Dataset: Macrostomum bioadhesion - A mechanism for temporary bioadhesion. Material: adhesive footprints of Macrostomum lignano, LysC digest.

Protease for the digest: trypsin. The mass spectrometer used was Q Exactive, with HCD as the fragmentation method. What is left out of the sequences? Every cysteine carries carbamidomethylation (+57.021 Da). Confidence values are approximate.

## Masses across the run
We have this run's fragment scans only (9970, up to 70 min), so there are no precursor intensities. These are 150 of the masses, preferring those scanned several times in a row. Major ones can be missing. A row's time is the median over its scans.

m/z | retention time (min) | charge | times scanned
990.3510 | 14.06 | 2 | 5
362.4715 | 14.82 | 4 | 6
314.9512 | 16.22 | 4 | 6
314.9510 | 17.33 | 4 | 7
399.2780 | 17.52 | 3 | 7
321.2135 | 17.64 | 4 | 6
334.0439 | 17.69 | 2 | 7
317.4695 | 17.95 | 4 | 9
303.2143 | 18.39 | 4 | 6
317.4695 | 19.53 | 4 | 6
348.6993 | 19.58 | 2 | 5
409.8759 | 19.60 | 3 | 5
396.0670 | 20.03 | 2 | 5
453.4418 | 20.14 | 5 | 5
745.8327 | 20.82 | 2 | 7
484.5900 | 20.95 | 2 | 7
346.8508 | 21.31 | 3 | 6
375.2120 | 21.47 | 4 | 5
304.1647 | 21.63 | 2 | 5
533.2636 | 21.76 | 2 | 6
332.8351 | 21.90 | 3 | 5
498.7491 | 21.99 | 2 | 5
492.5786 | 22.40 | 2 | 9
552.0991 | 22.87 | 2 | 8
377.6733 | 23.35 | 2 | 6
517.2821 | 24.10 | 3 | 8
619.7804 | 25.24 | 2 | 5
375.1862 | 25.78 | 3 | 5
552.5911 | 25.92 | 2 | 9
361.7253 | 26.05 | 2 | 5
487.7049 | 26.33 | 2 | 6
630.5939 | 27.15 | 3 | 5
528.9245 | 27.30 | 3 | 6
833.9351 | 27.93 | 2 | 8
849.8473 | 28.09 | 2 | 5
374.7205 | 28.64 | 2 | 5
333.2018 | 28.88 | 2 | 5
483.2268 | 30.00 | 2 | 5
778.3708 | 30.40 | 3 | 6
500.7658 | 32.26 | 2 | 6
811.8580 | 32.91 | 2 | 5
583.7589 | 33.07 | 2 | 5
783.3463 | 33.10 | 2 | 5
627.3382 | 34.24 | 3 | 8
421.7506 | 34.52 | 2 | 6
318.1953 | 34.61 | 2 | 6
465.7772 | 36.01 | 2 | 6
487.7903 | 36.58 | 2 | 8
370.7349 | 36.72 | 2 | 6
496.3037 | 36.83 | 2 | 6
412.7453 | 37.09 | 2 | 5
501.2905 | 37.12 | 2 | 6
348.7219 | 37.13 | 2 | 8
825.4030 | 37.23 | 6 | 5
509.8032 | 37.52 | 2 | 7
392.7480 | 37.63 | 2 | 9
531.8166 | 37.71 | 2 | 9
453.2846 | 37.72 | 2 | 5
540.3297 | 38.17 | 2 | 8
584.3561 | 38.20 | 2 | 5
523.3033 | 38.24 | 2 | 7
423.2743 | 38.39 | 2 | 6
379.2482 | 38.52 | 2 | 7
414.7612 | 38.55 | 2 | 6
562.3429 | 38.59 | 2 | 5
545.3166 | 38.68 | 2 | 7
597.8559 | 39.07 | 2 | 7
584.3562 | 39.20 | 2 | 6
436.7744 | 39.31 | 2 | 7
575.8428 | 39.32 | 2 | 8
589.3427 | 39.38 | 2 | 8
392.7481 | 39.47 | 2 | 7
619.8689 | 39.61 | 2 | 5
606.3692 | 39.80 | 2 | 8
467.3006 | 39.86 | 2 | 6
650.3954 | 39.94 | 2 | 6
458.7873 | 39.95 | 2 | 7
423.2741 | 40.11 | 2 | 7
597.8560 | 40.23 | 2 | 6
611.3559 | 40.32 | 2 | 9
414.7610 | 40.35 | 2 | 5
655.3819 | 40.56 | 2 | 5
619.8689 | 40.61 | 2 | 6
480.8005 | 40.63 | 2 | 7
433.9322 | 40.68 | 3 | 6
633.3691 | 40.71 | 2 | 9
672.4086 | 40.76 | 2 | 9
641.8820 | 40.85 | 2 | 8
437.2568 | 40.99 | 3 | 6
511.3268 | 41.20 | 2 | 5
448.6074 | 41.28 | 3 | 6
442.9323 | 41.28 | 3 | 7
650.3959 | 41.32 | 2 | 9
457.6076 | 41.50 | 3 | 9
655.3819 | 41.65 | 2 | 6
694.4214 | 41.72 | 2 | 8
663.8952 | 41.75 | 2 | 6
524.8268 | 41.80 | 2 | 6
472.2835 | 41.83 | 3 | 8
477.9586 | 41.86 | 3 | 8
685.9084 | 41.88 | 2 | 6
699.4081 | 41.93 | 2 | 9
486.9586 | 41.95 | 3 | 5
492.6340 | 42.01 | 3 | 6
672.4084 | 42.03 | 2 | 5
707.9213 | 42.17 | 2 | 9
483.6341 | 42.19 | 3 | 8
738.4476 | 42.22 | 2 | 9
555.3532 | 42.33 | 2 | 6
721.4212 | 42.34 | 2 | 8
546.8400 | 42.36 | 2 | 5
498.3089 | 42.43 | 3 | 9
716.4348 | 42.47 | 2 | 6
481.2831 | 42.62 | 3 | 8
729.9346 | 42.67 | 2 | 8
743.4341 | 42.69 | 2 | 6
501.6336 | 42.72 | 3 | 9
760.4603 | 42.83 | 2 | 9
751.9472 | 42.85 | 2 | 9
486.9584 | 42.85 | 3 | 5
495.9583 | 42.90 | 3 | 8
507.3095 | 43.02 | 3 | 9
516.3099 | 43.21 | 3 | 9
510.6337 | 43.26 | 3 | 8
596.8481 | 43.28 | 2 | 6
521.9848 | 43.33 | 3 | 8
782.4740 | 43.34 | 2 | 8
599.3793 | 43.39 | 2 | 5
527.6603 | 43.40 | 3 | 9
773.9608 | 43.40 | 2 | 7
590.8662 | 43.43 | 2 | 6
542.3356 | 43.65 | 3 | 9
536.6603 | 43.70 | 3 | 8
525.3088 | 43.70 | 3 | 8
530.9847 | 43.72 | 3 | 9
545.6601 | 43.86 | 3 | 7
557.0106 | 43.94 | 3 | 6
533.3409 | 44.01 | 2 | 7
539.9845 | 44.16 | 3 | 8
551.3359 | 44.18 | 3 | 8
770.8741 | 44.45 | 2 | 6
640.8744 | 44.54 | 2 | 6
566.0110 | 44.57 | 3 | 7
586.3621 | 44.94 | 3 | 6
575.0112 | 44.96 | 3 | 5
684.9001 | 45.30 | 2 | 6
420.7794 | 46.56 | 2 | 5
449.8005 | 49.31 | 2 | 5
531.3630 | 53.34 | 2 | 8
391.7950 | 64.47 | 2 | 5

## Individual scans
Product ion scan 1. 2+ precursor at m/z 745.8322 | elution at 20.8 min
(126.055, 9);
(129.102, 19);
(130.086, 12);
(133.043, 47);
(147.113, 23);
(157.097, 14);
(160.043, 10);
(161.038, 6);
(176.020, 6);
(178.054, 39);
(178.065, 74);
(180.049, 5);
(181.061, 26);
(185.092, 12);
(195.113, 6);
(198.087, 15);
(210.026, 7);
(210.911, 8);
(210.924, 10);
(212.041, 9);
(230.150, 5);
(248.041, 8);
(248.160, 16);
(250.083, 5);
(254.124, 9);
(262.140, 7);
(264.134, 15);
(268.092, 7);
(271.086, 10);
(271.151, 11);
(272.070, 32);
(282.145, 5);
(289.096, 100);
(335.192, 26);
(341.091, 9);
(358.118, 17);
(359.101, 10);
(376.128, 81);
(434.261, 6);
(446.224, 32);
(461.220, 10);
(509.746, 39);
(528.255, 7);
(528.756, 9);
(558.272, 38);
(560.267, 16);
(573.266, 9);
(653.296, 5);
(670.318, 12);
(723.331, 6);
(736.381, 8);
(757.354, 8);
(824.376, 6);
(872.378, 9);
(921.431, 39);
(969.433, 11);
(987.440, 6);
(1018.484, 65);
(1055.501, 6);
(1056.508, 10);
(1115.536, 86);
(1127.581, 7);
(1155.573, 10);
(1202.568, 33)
Matched peaks: 147.113 y_1+ +K, 262.140 y_2+ +D, 446.224 y_4+ +PS, 560.267 y_5+ +N, 723.331 y_6+ +Y, 824.376 y_7+ +T, 921.431 y_8+ +P, 461.220 y_8++, 1018.484 y_9+ +P, 509.746 y_9++, 1115.536 y_10+ +P, 558.272 y_10++, 1202.568 y_11+ +S, 289.096 b_2+ +CQ, 376.128 b_3+ +S, 129.102 y_1-H2O+, 130.086 y_1-NH3+, 271.086 b_2-H2O+, 272.070 b_2-NH3+, 358.118 b_3-H2O+, 359.101 b_3-NH3+, 133.043 a_1+, 157.097 SP-CO internal, 185.092 SP internal, 195.113 PP internal, 264.134 SPP-H2O internal, 282.145 SPP internal, 573.266 PPTYN internal, 670.318 PPPTYN internal
Candidates: {"CQSPPPTYNPSDK": "near certain, 99%"}

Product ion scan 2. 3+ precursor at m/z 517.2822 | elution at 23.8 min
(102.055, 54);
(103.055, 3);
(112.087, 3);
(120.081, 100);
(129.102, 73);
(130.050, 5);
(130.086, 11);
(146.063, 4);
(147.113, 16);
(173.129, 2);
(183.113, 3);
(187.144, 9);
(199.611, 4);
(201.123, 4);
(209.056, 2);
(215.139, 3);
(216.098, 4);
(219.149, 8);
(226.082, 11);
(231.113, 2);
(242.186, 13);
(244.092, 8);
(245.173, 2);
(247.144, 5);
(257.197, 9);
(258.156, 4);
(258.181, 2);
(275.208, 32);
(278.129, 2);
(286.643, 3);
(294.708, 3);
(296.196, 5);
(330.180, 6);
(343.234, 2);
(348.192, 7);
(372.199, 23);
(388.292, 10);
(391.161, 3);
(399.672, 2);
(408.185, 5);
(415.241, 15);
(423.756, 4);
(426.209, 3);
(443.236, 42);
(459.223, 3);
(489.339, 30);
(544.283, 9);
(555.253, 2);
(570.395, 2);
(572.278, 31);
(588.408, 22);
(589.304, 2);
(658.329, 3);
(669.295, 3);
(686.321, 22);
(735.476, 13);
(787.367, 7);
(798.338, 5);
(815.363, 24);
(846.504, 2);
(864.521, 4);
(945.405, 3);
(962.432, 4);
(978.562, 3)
Matched peaks: 147.113 y_1+ +K, 275.208 y_2+ +K, 388.292 y_3+ +I, 489.339 y_4+ +T, 245.173 y_4++, 588.408 y_5+ +V, 294.708 y_5++, 735.476 y_6+ +F, 864.521 y_7+ +E, 978.562 y_8+ +N, 258.156 b_2+ +RT, 372.199 b_3+ +N, 443.236 b_4+ +A, 572.278 b_5+ +E, 286.643 b_5++, 686.321 b_6+ +N, 815.363 b_7+ +E, 408.185 b_7++, 962.432 b_8+ +F, 129.102 y_1-H2O+, 130.086 y_1-NH3+, 257.197 y_2-H2O+, 258.181 y_2-NH3+, 570.395 y_5-H2O+, 846.504 y_7-H2O+, 423.756 y_7-H2O++, 426.209 b_4-NH3+, 555.253 b_5-NH3+, 278.129 b_5-NH3++, 669.295 b_6-NH3+, 798.338 b_7-NH3+, 399.672 b_7-NH3++, 945.405 b_8-NH3+, 415.241 a_4+, 544.283 a_5+, 658.329 a_6+, 787.367 a_7+, 173.129 VT-CO internal, 183.113 VT-H2O internal, 187.144 TI-CO internal, 201.123 VT internal, 215.139 TI internal, 216.098 TN internal, 219.149 FV-CO internal, 226.082 EN-H2O internal, 242.186 IK internal, 244.092 EN internal, 247.144 FV internal, 330.180 FVT-H2O internal, 343.234 TIK internal, 348.192 FVT internal, 391.161 NEF internal, 102.055 E immonium, 112.087 R-NH3 immonium, 120.081 F immonium
Candidates: {"RTNAENEFVTIKK": "near certain, 99%"}

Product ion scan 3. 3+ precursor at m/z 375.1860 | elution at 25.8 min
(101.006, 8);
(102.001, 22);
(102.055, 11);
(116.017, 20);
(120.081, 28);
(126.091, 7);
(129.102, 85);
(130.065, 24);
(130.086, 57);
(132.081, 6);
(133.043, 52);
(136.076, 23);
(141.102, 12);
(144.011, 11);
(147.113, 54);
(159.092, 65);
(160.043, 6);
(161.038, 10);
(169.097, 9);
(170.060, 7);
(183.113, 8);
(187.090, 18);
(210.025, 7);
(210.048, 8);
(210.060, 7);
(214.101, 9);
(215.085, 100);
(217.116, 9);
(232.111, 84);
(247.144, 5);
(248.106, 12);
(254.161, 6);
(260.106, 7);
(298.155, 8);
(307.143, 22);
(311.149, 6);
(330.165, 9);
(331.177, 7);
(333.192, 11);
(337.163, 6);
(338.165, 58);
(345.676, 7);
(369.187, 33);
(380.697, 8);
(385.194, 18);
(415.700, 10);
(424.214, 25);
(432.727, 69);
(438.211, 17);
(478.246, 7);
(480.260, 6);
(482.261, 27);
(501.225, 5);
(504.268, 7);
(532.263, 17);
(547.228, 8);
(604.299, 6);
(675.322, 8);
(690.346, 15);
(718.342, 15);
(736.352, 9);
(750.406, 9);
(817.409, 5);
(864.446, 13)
Matched peaks: 147.113 y_1+ +K, 333.192 y_2+ +W, 480.260 y_3+ +F, 750.406 y_5+ +NR, 864.446 y_6+ +N, 432.727 y_6++, 482.261 y_7++ +V, 260.106 b_2+ +CV, 129.102 y_1-H2O+, 130.086 y_1-NH3+, 424.214 y_6-NH3++, 133.043 a_1+, 232.111 a_2+, 369.187 parent-H2O+++, 385.194 NNR internal, 532.263 NNRF internal, 604.299 NRFW internal, 120.081 F immonium, 159.092 W immonium
Candidates: {"CVNNRFWK": "near certain, 99%"}

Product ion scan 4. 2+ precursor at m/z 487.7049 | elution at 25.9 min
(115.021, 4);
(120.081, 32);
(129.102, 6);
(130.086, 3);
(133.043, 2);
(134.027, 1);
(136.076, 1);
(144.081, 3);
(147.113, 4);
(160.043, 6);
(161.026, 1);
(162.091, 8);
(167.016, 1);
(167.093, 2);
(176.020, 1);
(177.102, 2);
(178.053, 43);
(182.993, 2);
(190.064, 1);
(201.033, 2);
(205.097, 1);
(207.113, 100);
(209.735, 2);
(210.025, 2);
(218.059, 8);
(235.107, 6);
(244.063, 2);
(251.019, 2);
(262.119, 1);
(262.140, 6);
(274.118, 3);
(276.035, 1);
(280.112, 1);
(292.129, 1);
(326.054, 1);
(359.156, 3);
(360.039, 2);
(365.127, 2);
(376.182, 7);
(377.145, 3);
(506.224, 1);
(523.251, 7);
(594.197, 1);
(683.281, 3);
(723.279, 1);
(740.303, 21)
Matched peaks: 147.113 y_1+ +K, 262.140 y_2+ +D, 376.182 y_3+ +N, 523.251 y_4+ +F, 683.281 y_5+ +C, 740.303 y_6+ +G, 235.107 b_2+ +SF, 292.129 b_3+ +G, 129.102 y_1-H2O+, 130.086 y_1-NH3+, 359.156 y_3-NH3+, 506.224 y_4-NH3+, 723.279 y_6-NH3+, 274.118 b_3-H2O+, 207.113 a_2+, 177.102 FG-CO internal, 190.064 GC-CO internal, 205.097 FG internal, 218.059 GC internal, 262.119 FN internal, 365.127 FGC internal, 377.145 FND internal, 120.081 F immonium, 133.043 C(cam) immonium
Candidates: {"SFGCFNDK": "near certain, 99%"}

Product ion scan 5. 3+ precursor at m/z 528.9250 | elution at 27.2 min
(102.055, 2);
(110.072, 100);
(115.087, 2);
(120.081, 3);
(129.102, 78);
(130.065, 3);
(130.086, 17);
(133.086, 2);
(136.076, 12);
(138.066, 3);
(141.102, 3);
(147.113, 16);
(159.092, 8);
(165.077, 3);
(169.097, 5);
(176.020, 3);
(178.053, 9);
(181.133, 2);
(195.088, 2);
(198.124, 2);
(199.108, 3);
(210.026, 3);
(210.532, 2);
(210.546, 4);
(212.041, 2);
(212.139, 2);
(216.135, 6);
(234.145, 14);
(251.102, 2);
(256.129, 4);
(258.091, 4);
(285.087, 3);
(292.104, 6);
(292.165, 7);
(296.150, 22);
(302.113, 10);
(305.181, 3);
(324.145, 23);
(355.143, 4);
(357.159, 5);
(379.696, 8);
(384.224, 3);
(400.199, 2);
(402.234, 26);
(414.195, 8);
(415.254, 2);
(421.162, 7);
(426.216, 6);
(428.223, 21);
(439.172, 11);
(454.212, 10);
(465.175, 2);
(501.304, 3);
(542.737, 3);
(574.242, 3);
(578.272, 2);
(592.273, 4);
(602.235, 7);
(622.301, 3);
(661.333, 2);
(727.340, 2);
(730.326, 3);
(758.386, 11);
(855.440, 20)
Matched peaks: 147.113 y_1+ +K, 234.145 y_2+ +S, 305.181 y_3+ +A, 402.234 y_4+ +P, 501.304 y_5+ +V, 661.333 y_6+ +C, 758.386 y_7+ +P, 379.696 y_7++, 855.440 y_8+ +P, 428.223 y_8++, 324.145 b_2+ +HW, 439.172 b_3+ +D, 602.235 b_4+ +Y, 730.326 b_5+ +K, 414.195 b_6++ +P, 542.737 b_8++ +PC, 592.273 b_9++ +V, 129.102 y_1-H2O+, 130.086 y_1-NH3+, 216.135 y_2-H2O+, 384.224 y_4-H2O+, 421.162 b_3-H2O+, 357.159 b_5-NH3++, 454.212 b_7-NH3++, 296.150 a_2+, 574.242 a_4+, 141.102 PA-CO internal, 169.097 PA internal, 256.129 PAS internal, 258.091 PC internal, 292.165 YK internal, 302.113 WD internal, 355.143 PPC internal, 465.175 WDY internal, 622.301 PPCVPA internal, 110.072 H immonium, 136.076 Y immonium, 159.092 W immonium
Candidates: {"HWDYKPPCVPASK": "near certain, 99%"}

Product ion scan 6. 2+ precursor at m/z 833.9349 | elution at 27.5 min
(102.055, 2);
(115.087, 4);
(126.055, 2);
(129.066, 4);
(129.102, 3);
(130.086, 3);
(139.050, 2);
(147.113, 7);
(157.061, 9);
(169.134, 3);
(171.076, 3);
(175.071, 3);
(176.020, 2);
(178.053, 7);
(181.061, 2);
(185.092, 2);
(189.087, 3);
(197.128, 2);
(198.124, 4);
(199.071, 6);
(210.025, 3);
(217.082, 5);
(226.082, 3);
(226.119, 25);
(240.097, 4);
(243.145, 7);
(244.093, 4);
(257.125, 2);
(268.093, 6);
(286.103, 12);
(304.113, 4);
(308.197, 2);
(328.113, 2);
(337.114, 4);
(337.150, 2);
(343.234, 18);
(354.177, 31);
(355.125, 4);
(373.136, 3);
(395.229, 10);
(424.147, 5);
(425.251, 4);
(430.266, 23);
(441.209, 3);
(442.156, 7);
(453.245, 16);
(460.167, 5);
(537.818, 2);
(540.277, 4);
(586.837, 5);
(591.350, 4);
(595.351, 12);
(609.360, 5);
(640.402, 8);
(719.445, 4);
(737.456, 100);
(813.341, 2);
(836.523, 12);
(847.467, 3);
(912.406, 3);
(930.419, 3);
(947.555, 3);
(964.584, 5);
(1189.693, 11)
Matched peaks: 147.113 y_1+ +K, 343.234 y_3+ +PV, 430.266 y_4+ +S, 640.402 y_6+ +PI, 737.456 y_7+ +P, 836.523 y_8+ +V, 964.584 y_9+ +Q, 1189.693 y_11+ +PQ, 595.351 y_11++, 217.082 b_2+ +ES, 304.113 b_3+ +S, 930.419 b_9+, 129.102 y_1-H2O+, 130.086 y_1-NH3+, 719.445 y_7-H2O+, 947.555 y_9-NH3+, 537.818 y_10-H2O++, 586.837 y_11-NH3++, 199.071 b_2-H2O+, 286.103 b_3-H2O+, 373.136 b_4-H2O+, 460.167 b_5-H2O+, 813.341 b_8-H2O+, 912.406 b_9-H2O+, 102.055 a_1+, 189.087 a_2+, 157.061 SS-H2O internal, 169.134 VP-CO internal, 175.071 SS internal, 185.092 SP internal, 197.128 VP internal, 198.124 PQ-CO internal, 226.119 PQ internal, 257.125 QQ internal, 308.197 PPI internal, 354.177 PQQ internal, 395.229 PPIS internal, 441.209 SPQQ internal, 453.245 PQQV internal, 591.350 PPISPV internal
Candidates: {"ESSSSPQQVPPISPVK": "near certain, 99%"}

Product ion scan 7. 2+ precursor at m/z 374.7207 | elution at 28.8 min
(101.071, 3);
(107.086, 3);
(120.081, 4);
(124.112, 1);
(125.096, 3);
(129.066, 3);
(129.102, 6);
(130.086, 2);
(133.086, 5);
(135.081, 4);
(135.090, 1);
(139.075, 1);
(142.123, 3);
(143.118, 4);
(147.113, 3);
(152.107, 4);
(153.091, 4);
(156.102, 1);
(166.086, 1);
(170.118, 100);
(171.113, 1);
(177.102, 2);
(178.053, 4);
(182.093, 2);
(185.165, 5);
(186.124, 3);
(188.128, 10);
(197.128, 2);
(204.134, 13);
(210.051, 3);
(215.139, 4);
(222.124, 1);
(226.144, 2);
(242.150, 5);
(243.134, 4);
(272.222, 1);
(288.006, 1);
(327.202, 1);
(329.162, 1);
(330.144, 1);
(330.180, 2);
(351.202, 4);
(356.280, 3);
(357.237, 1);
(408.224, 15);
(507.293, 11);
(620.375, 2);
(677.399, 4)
Matched peaks: 147.113 y_1+ +K, 204.134 y_2+ +G, 351.202 y_3+ +F, 408.224 y_4+ +G, 507.293 y_5+ +V, 620.375 y_6+ +L, 677.399 y_7+ +G, 129.066 b_2+ +AG, 242.150 b_3+ +L, 129.102 y_1-H2O+, 130.086 y_1-NH3+, 186.124 y_2-H2O+, 101.071 a_2+, 327.202 GLVG internal, 120.081 F immonium
Candidates: {"AGLVGFGK": "near certain, 99%"}

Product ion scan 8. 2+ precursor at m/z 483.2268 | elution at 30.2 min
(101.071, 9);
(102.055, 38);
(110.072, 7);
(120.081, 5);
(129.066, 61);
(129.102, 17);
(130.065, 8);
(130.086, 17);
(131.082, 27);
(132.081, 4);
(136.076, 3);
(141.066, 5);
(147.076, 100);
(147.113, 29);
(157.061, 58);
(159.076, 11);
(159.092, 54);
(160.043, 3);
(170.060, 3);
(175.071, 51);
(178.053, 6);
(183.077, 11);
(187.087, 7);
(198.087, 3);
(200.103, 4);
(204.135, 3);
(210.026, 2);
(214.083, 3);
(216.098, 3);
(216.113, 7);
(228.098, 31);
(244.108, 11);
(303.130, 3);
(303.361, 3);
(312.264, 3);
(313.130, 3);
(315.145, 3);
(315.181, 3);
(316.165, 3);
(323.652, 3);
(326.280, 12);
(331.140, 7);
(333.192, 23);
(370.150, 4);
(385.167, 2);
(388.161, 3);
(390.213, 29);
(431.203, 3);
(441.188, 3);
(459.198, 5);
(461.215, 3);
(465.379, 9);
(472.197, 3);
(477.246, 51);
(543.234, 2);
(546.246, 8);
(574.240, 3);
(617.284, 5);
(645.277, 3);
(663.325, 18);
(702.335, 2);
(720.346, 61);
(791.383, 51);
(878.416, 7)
Matched peaks: 147.113 y_1+ +K, 333.192 y_2+ +W, 390.213 y_3+ +G, 477.246 y_4+ +S, 663.325 y_5+ +W, 720.346 y_6+ +G, 791.383 y_7+ +A, 878.416 y_8+ +S, 175.071 b_2+ +SS, 303.130 b_4+ +AG, 129.102 y_1-H2O+, 130.086 y_1-NH3+, 315.181 y_2-H2O+, 316.165 y_2-NH3+, 323.652 y_5-NH3++, 702.335 y_6-H2O+, 157.061 b_2-H2O+, 228.098 b_3-H2O+, 147.076 a_2+, 101.071 AG-CO internal, 129.066 AG internal, 131.082 SA-CO internal, 141.066 SA-H2O internal, 159.076 SA internal, 198.087 SAG-H2O internal, 216.098 SAG internal, 216.113 GW-CO internal, 244.108 GW internal, 313.130 GWS-H2O internal, 315.145 AGW internal, 331.140 GWS internal, 388.161 GWSG internal, 159.092 W immonium
Candidates: {"SSAGWSGWK": "near certain, 99%"}

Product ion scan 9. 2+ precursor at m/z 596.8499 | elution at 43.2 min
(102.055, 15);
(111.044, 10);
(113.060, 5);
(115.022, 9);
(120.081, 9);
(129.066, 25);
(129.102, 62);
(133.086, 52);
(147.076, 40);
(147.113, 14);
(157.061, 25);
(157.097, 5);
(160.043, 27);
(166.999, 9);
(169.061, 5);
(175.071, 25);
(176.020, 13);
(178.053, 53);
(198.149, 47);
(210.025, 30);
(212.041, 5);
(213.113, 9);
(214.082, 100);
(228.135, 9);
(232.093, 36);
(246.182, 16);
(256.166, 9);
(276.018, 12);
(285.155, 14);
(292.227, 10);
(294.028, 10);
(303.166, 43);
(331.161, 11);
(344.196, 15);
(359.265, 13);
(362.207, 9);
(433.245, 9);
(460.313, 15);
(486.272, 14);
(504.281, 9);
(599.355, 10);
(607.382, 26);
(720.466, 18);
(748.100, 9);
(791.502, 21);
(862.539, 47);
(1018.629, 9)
Matched peaks: 147.113 y_1+ +K, 246.182 y_2+ +V, 359.265 y_3+ +L, 460.313 y_4+ +T, 607.382 y_5+ +F, 720.466 y_6+ +I, 791.502 y_7+ +A, 862.539 y_8+ +A, 1018.629 y_10+ +GV, 175.071 b_2+ +SS, 232.093 b_3+ +G, 331.161 b_4+ +V, 129.102 y_1-H2O+, 157.061 b_2-H2O+, 214.082 b_3-H2O+, 147.076 a_2+, 303.166 a_4+, 157.097 GV internal, 228.135 GVA internal, 256.166 AAI internal, 344.196 IFT-H2O internal, 362.207 IFT internal, 433.245 AIFT internal, 120.081 F immonium
Candidates: {"SSGVAAIFTLVK": "near certain, 99%"}

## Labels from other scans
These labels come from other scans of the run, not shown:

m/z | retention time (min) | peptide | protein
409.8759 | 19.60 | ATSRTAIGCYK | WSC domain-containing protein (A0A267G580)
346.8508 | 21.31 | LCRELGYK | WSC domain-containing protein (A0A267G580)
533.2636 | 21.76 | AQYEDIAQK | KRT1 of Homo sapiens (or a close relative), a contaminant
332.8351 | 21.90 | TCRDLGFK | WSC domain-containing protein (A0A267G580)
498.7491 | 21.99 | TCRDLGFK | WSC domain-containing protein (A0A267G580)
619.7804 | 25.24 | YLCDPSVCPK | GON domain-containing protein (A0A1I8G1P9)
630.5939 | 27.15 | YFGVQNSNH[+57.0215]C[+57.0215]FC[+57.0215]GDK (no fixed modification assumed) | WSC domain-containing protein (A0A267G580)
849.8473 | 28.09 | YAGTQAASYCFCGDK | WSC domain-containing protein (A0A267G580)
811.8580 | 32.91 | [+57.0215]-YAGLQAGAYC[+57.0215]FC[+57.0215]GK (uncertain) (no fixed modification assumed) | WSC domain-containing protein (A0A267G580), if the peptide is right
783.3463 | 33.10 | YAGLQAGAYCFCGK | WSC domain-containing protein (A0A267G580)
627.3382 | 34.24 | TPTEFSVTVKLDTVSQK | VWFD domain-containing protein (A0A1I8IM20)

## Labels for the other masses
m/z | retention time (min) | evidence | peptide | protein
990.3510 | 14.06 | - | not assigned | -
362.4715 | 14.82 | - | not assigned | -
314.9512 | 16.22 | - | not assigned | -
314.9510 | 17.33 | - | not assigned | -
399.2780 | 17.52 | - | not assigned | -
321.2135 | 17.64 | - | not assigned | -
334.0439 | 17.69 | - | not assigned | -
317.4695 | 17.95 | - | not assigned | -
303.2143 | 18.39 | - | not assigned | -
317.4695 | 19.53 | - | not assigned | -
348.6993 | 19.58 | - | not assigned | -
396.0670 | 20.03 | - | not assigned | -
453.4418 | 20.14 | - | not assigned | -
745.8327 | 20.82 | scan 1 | CQSPPPTYNPSDK | VWFD domain-containing protein (A0A267H9D8)
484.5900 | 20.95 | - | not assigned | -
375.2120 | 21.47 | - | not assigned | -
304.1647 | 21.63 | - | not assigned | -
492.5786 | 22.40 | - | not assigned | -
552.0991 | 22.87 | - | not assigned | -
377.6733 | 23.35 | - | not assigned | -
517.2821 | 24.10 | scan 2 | RTNAENEFVTIKK | KRT1 of Homo sapiens (or a close relative), a contaminant
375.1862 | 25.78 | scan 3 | CVNNRFWK | VWFA domain-containing protein (A0A1I8G8D6)
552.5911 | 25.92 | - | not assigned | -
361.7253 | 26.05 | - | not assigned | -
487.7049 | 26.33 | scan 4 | SFGCFNDK | WSC domain-containing protein (A0A267G580)
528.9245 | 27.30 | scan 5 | HWDYKPPCVPASK | GON domain-containing protein (A0A1I8G1P9)
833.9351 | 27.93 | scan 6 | ESSSSPQQVPPISPVK | VWFD domain-containing protein (A0A1I8IM20)
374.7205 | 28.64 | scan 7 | AGLVGFGK | SUEL-type lectin domain-containing protein (A0A1I8JL43)
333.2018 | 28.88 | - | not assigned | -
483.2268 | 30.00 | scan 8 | SSAGWSGWK | Zonadhesin (A0A1I8GP21)
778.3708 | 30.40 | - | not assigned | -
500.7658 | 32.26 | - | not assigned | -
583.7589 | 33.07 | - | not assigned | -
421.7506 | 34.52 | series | probably a PEG-type polymer or detergent, in a series 44.026 Da apart in neutral mass | -
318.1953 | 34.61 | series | probably a PEG-type polymer or detergent, in a series 44.026 Da apart in neutral mass | -
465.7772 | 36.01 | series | probably a PEG-type polymer or detergent, in a series 44.026 Da apart in neutral mass | -
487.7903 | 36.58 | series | probably a PEG-type polymer or detergent, in a series 44.026 Da apart in neutral mass | -
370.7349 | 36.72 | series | probably a PEG-type polymer or detergent, in a series 44.026 Da apart in neutral mass | -
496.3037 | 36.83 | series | probably a PEG-type polymer or detergent, in a series 44.026 Da apart in neutral mass | -
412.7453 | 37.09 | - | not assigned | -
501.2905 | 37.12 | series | probably a PEG-type polymer or detergent, in a series 44.026 Da apart in neutral mass | -
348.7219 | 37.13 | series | probably a PEG-type polymer or detergent, in a series 44.026 Da apart in neutral mass | -
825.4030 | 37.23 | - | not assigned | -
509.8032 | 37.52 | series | probably a PEG-type polymer or detergent, in a series 44.026 Da apart in neutral mass | -
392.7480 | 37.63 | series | probably a PEG-type polymer or detergent, in a series 44.026 Da apart in neutral mass | -
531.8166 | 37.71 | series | probably a PEG-type polymer or detergent, in a series 44.026 Da apart in neutral mass | -
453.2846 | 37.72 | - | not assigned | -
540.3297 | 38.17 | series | probably a PEG-type polymer or detergent, in a series 44.026 Da apart in neutral mass | -
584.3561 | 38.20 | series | probably a PEG-type polymer or detergent, in a series 44.026 Da apart in neutral mass | -
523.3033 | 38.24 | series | probably a PEG-type polymer or detergent, in a series 44.026 Da apart in neutral mass | -
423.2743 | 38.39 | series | probably a PEG-type polymer or detergent, in a series 44.026 Da apart in neutral mass | -
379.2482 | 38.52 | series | probably a PEG-type polymer or detergent, in a series 44.026 Da apart in neutral mass | -
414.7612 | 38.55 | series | probably a PEG-type polymer or detergent, in a series 44.026 Da apart in neutral mass | -
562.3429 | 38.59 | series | probably a PEG-type polymer or detergent, in a series 44.026 Da apart in neutral mass | -
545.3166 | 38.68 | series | probably a PEG-type polymer or detergent, in a series 44.026 Da apart in neutral mass | -
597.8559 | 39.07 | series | probably a PEG-type polymer or detergent, in a series 44.026 Da apart in neutral mass | -
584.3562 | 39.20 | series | probably a PEG-type polymer or detergent, in a series 44.026 Da apart in neutral mass | -
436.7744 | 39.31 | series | probably a PEG-type polymer or detergent, in a series 44.026 Da apart in neutral mass | -
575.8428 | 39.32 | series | probably a PEG-type polymer or detergent, in a series 44.026 Da apart in neutral mass | -
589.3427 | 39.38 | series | probably a PEG-type polymer or detergent, in a series 44.026 Da apart in neutral mass | -
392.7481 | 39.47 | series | probably a PEG-type polymer or detergent, in a series 44.026 Da apart in neutral mass | -
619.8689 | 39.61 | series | probably a PEG-type polymer or detergent, in a series 44.026 Da apart in neutral mass | -
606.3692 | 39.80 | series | probably a PEG-type polymer or detergent, in a series 44.026 Da apart in neutral mass | -
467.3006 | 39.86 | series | probably a PEG-type polymer or detergent, in a series 44.026 Da apart in neutral mass | -
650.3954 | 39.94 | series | probably a PEG-type polymer or detergent, in a series 44.026 Da apart in neutral mass | -
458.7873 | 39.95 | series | probably a PEG-type polymer or detergent, in a series 44.026 Da apart in neutral mass | -
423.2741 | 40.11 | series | probably a PEG-type polymer or detergent, in a series 44.026 Da apart in neutral mass | -
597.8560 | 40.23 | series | probably a PEG-type polymer or detergent, in a series 44.026 Da apart in neutral mass | -
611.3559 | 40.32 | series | probably a PEG-type polymer or detergent, in a series 44.026 Da apart in neutral mass | -
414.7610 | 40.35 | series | probably a PEG-type polymer or detergent, in a series 44.026 Da apart in neutral mass | -
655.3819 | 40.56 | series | probably a PEG-type polymer or detergent, in a series 44.026 Da apart in neutral mass | -
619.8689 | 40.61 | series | probably a PEG-type polymer or detergent, in a series 44.026 Da apart in neutral mass | -
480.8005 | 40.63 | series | probably a PEG-type polymer or detergent, in a series 44.026 Da apart in neutral mass | -
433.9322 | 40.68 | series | probably a PEG-type polymer or detergent, in a series 44.026 Da apart in neutral mass | -
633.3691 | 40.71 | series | probably a PEG-type polymer or detergent, in a series 44.026 Da apart in neutral mass | -
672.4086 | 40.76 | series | probably a PEG-type polymer or detergent, in a series 44.026 Da apart in neutral mass | -
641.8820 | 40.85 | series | probably a PEG-type polymer or detergent, in a series 44.026 Da apart in neutral mass | -
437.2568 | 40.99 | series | probably a PEG-type polymer or detergent, in a series 44.026 Da apart in neutral mass | -
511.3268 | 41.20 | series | probably a PEG-type polymer or detergent, in a series 44.026 Da apart in neutral mass | -
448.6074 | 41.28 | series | probably a PEG-type polymer or detergent, in a series 44.026 Da apart in neutral mass | -
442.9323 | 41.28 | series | probably a PEG-type polymer or detergent, in a series 44.026 Da apart in neutral mass | -
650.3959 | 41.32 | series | probably a PEG-type polymer or detergent, in a series 44.026 Da apart in neutral mass | -
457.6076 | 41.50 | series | probably a PEG-type polymer or detergent, in a series 44.026 Da apart in neutral mass | -
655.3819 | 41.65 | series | probably a PEG-type polymer or detergent, in a series 44.026 Da apart in neutral mass | -
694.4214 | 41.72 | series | probably a PEG-type polymer or detergent, in a series 44.026 Da apart in neutral mass | -
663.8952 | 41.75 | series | probably a PEG-type polymer or detergent, in a series 44.026 Da apart in neutral mass | -
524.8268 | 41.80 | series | probably a PEG-type polymer or detergent, in a series 44.026 Da apart in neutral mass | -
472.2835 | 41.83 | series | probably a PEG-type polymer or detergent, in a series 44.026 Da apart in neutral mass | -
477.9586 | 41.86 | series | probably a PEG-type polymer or detergent, in a series 44.026 Da apart in neutral mass | -
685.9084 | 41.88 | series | probably a PEG-type polymer or detergent, in a series 44.026 Da apart in neutral mass | -
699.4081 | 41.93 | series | probably a PEG-type polymer or detergent, in a series 44.026 Da apart in neutral mass | -
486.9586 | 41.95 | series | probably a PEG-type polymer or detergent, in a series 44.026 Da apart in neutral mass | -
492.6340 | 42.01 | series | probably a PEG-type polymer or detergent, in a series 44.026 Da apart in neutral mass | -
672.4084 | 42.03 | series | probably a PEG-type polymer or detergent, in a series 44.026 Da apart in neutral mass | -
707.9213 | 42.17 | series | probably a PEG-type polymer or detergent, in a series 44.026 Da apart in neutral mass | -
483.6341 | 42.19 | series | probably a PEG-type polymer or detergent, in a series 44.026 Da apart in neutral mass | -
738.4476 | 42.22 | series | probably a PEG-type polymer or detergent, in a series 44.026 Da apart in neutral mass | -
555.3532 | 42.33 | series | probably a PEG-type polymer or detergent, in a series 44.026 Da apart in neutral mass | -
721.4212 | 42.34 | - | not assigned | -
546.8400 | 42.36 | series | probably a PEG-type polymer or detergent, in a series 44.026 Da apart in neutral mass | -
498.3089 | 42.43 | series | probably a PEG-type polymer or detergent, in a series 44.026 Da apart in neutral mass | -
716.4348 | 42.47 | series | probably a PEG-type polymer or detergent, in a series 44.026 Da apart in neutral mass | -
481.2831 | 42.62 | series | probably a PEG-type polymer or detergent, in a series 44.026 Da apart in neutral mass | -
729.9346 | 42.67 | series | probably a PEG-type polymer or detergent, in a series 44.026 Da apart in neutral mass | -
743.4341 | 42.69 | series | probably a PEG-type polymer or detergent, in a series 44.026 Da apart in neutral mass | -
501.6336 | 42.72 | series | probably a PEG-type polymer or detergent, in a series 44.026 Da apart in neutral mass | -
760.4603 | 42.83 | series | probably a PEG-type polymer or detergent, in a series 44.026 Da apart in neutral mass | -
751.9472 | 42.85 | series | probably a PEG-type polymer or detergent, in a series 44.026 Da apart in neutral mass | -
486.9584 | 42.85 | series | probably a PEG-type polymer or detergent, in a series 44.026 Da apart in neutral mass | -
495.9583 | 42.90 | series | probably a PEG-type polymer or detergent, in a series 44.026 Da apart in neutral mass | -
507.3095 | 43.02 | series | probably a PEG-type polymer or detergent, in a series 44.026 Da apart in neutral mass | -
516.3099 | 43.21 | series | probably a PEG-type polymer or detergent, in a series 44.026 Da apart in neutral mass | -
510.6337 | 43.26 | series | probably a PEG-type polymer or detergent, in a series 44.026 Da apart in neutral mass | -
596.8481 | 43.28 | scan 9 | SSGVAAIFTLVK | a variant or close relative of SCO-spondin (A0A267FNX5)
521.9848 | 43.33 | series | probably a PEG-type polymer or detergent, in a series 44.026 Da apart in neutral mass | -
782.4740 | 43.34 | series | probably a PEG-type polymer or detergent, in a series 44.026 Da apart in neutral mass | -
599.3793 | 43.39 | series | probably a PEG-type polymer or detergent, in a series 44.026 Da apart in neutral mass | -
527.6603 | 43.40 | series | probably a PEG-type polymer or detergent, in a series 44.026 Da apart in neutral mass | -
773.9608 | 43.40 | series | probably a PEG-type polymer or detergent, in a series 44.026 Da apart in neutral mass | -
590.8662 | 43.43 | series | probably a PEG-type polymer or detergent, in a series 44.026 Da apart in neutral mass | -
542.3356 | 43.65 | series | probably a PEG-type polymer or detergent, in a series 44.026 Da apart in neutral mass | -
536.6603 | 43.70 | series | probably a PEG-type polymer or detergent, in a series 44.026 Da apart in neutral mass | -
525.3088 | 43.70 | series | probably a PEG-type polymer or detergent, in a series 44.026 Da apart in neutral mass | -
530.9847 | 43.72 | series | probably a PEG-type polymer or detergent, in a series 44.026 Da apart in neutral mass | -
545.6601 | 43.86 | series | probably a PEG-type polymer or detergent, in a series 44.026 Da apart in neutral mass | -
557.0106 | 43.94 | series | probably a PEG-type polymer or detergent, in a series 44.026 Da apart in neutral mass | -
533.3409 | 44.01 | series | probably a PEG-type polymer or detergent, in a series 44.026 Da apart in neutral mass | -
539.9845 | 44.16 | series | probably a PEG-type polymer or detergent, in a series 44.026 Da apart in neutral mass | -
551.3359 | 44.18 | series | probably a PEG-type polymer or detergent, in a series 44.026 Da apart in neutral mass | -
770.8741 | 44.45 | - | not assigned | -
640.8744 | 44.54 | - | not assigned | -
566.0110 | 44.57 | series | probably a PEG-type polymer or detergent, in a series 44.026 Da apart in neutral mass | -
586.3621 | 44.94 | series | probably a PEG-type polymer or detergent, in a series 44.026 Da apart in neutral mass | -
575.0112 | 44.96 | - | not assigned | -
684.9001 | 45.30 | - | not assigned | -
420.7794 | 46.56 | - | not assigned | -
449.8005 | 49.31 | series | probably a PEG-type polymer or detergent, in a series 44.026 Da apart in neutral mass | -
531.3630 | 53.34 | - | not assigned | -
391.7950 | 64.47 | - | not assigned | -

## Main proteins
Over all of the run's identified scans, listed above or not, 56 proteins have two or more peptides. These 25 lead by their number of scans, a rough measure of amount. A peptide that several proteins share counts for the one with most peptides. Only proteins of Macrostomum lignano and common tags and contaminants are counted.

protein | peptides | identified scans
WSC domain-containing protein (BOX15_Mlig032065g1, A0A267G580) | 55 | 259
VWFA domain-containing protein (A0A1I8G8D6) | 89 | 244
GON domain-containing protein (A0A1I8G1P9) | 85 | 213
VWFA domain-containing protein (BOX15_Mlig022224g1, A0A267GJ37) | 47 | 99
VWFD domain-containing protein (BOX15_Mlig026472g1, A0A267H9D8) | 34 | 89
SCO-spondin (BOX15_Mlig000138g1, A0A267FNX5) | 37 | 79
VWFA domain-containing protein (A0A1I8JFZ9) | 35 | 77
Keratin, type I cytoskeletal 9 (KRT9, P35527, Homo sapiens), a common contaminant | 18 | 75
Keratin, type II cytoskeletal 1 (KRT1, P04264, Homo sapiens), a common contaminant | 16 | 75
VWFA domain-containing protein (BOX15_Mlig011403g2, A0A267FF17) | 40 | 74
VWFD domain-containing protein (BOX15_Mlig026350g1, A0A267GUZ7) | 43 | 66
MACPF domain-containing protein (BOX15_Mlig022132g2, A0A267E1U5) | 28 | 47
SUEL-type lectin domain-containing protein (A0A1I8JL43) | 27 | 45
Uncharacterized protein (BOX15_Mlig025420g2, A0A267GDJ0) | 23 | 45
Keratin, type I cytoskeletal 10 (KRT10, P13645, Homo sapiens), a common contaminant | 12 | 43
VWFD domain-containing protein (A0A1I8IM20) | 12 | 37
Adhesion protein 2 (A0A411ACY6) | 12 | 35
MACPF domain-containing protein (BOX15_Mlig027585g1, A0A267FHC7) | 19 | 33
WSC domain-containing protein (BOX15_Mlig020147g1, A0A267EIJ4) | 17 | 27
Keratin, type II cytoskeletal 2 epidermal (KRT2, P35908, Homo sapiens), a common contaminant | 10 | 26
Vitellogenin domain-containing protein (A0A1I8JCU4) | 12 | 20
VWFA domain-containing protein (BOX15_Mlig028212g1, A0A267GD50) | 8 | 18
VWFD domain-containing protein (A0A1I8GGF5) | 13 | 17
WSC domain-containing protein (BOX15_Mlig000253g7, A0A267FNB3) | 9 | 17
Cubilin (A0A1I8IDT4) | 10 | 16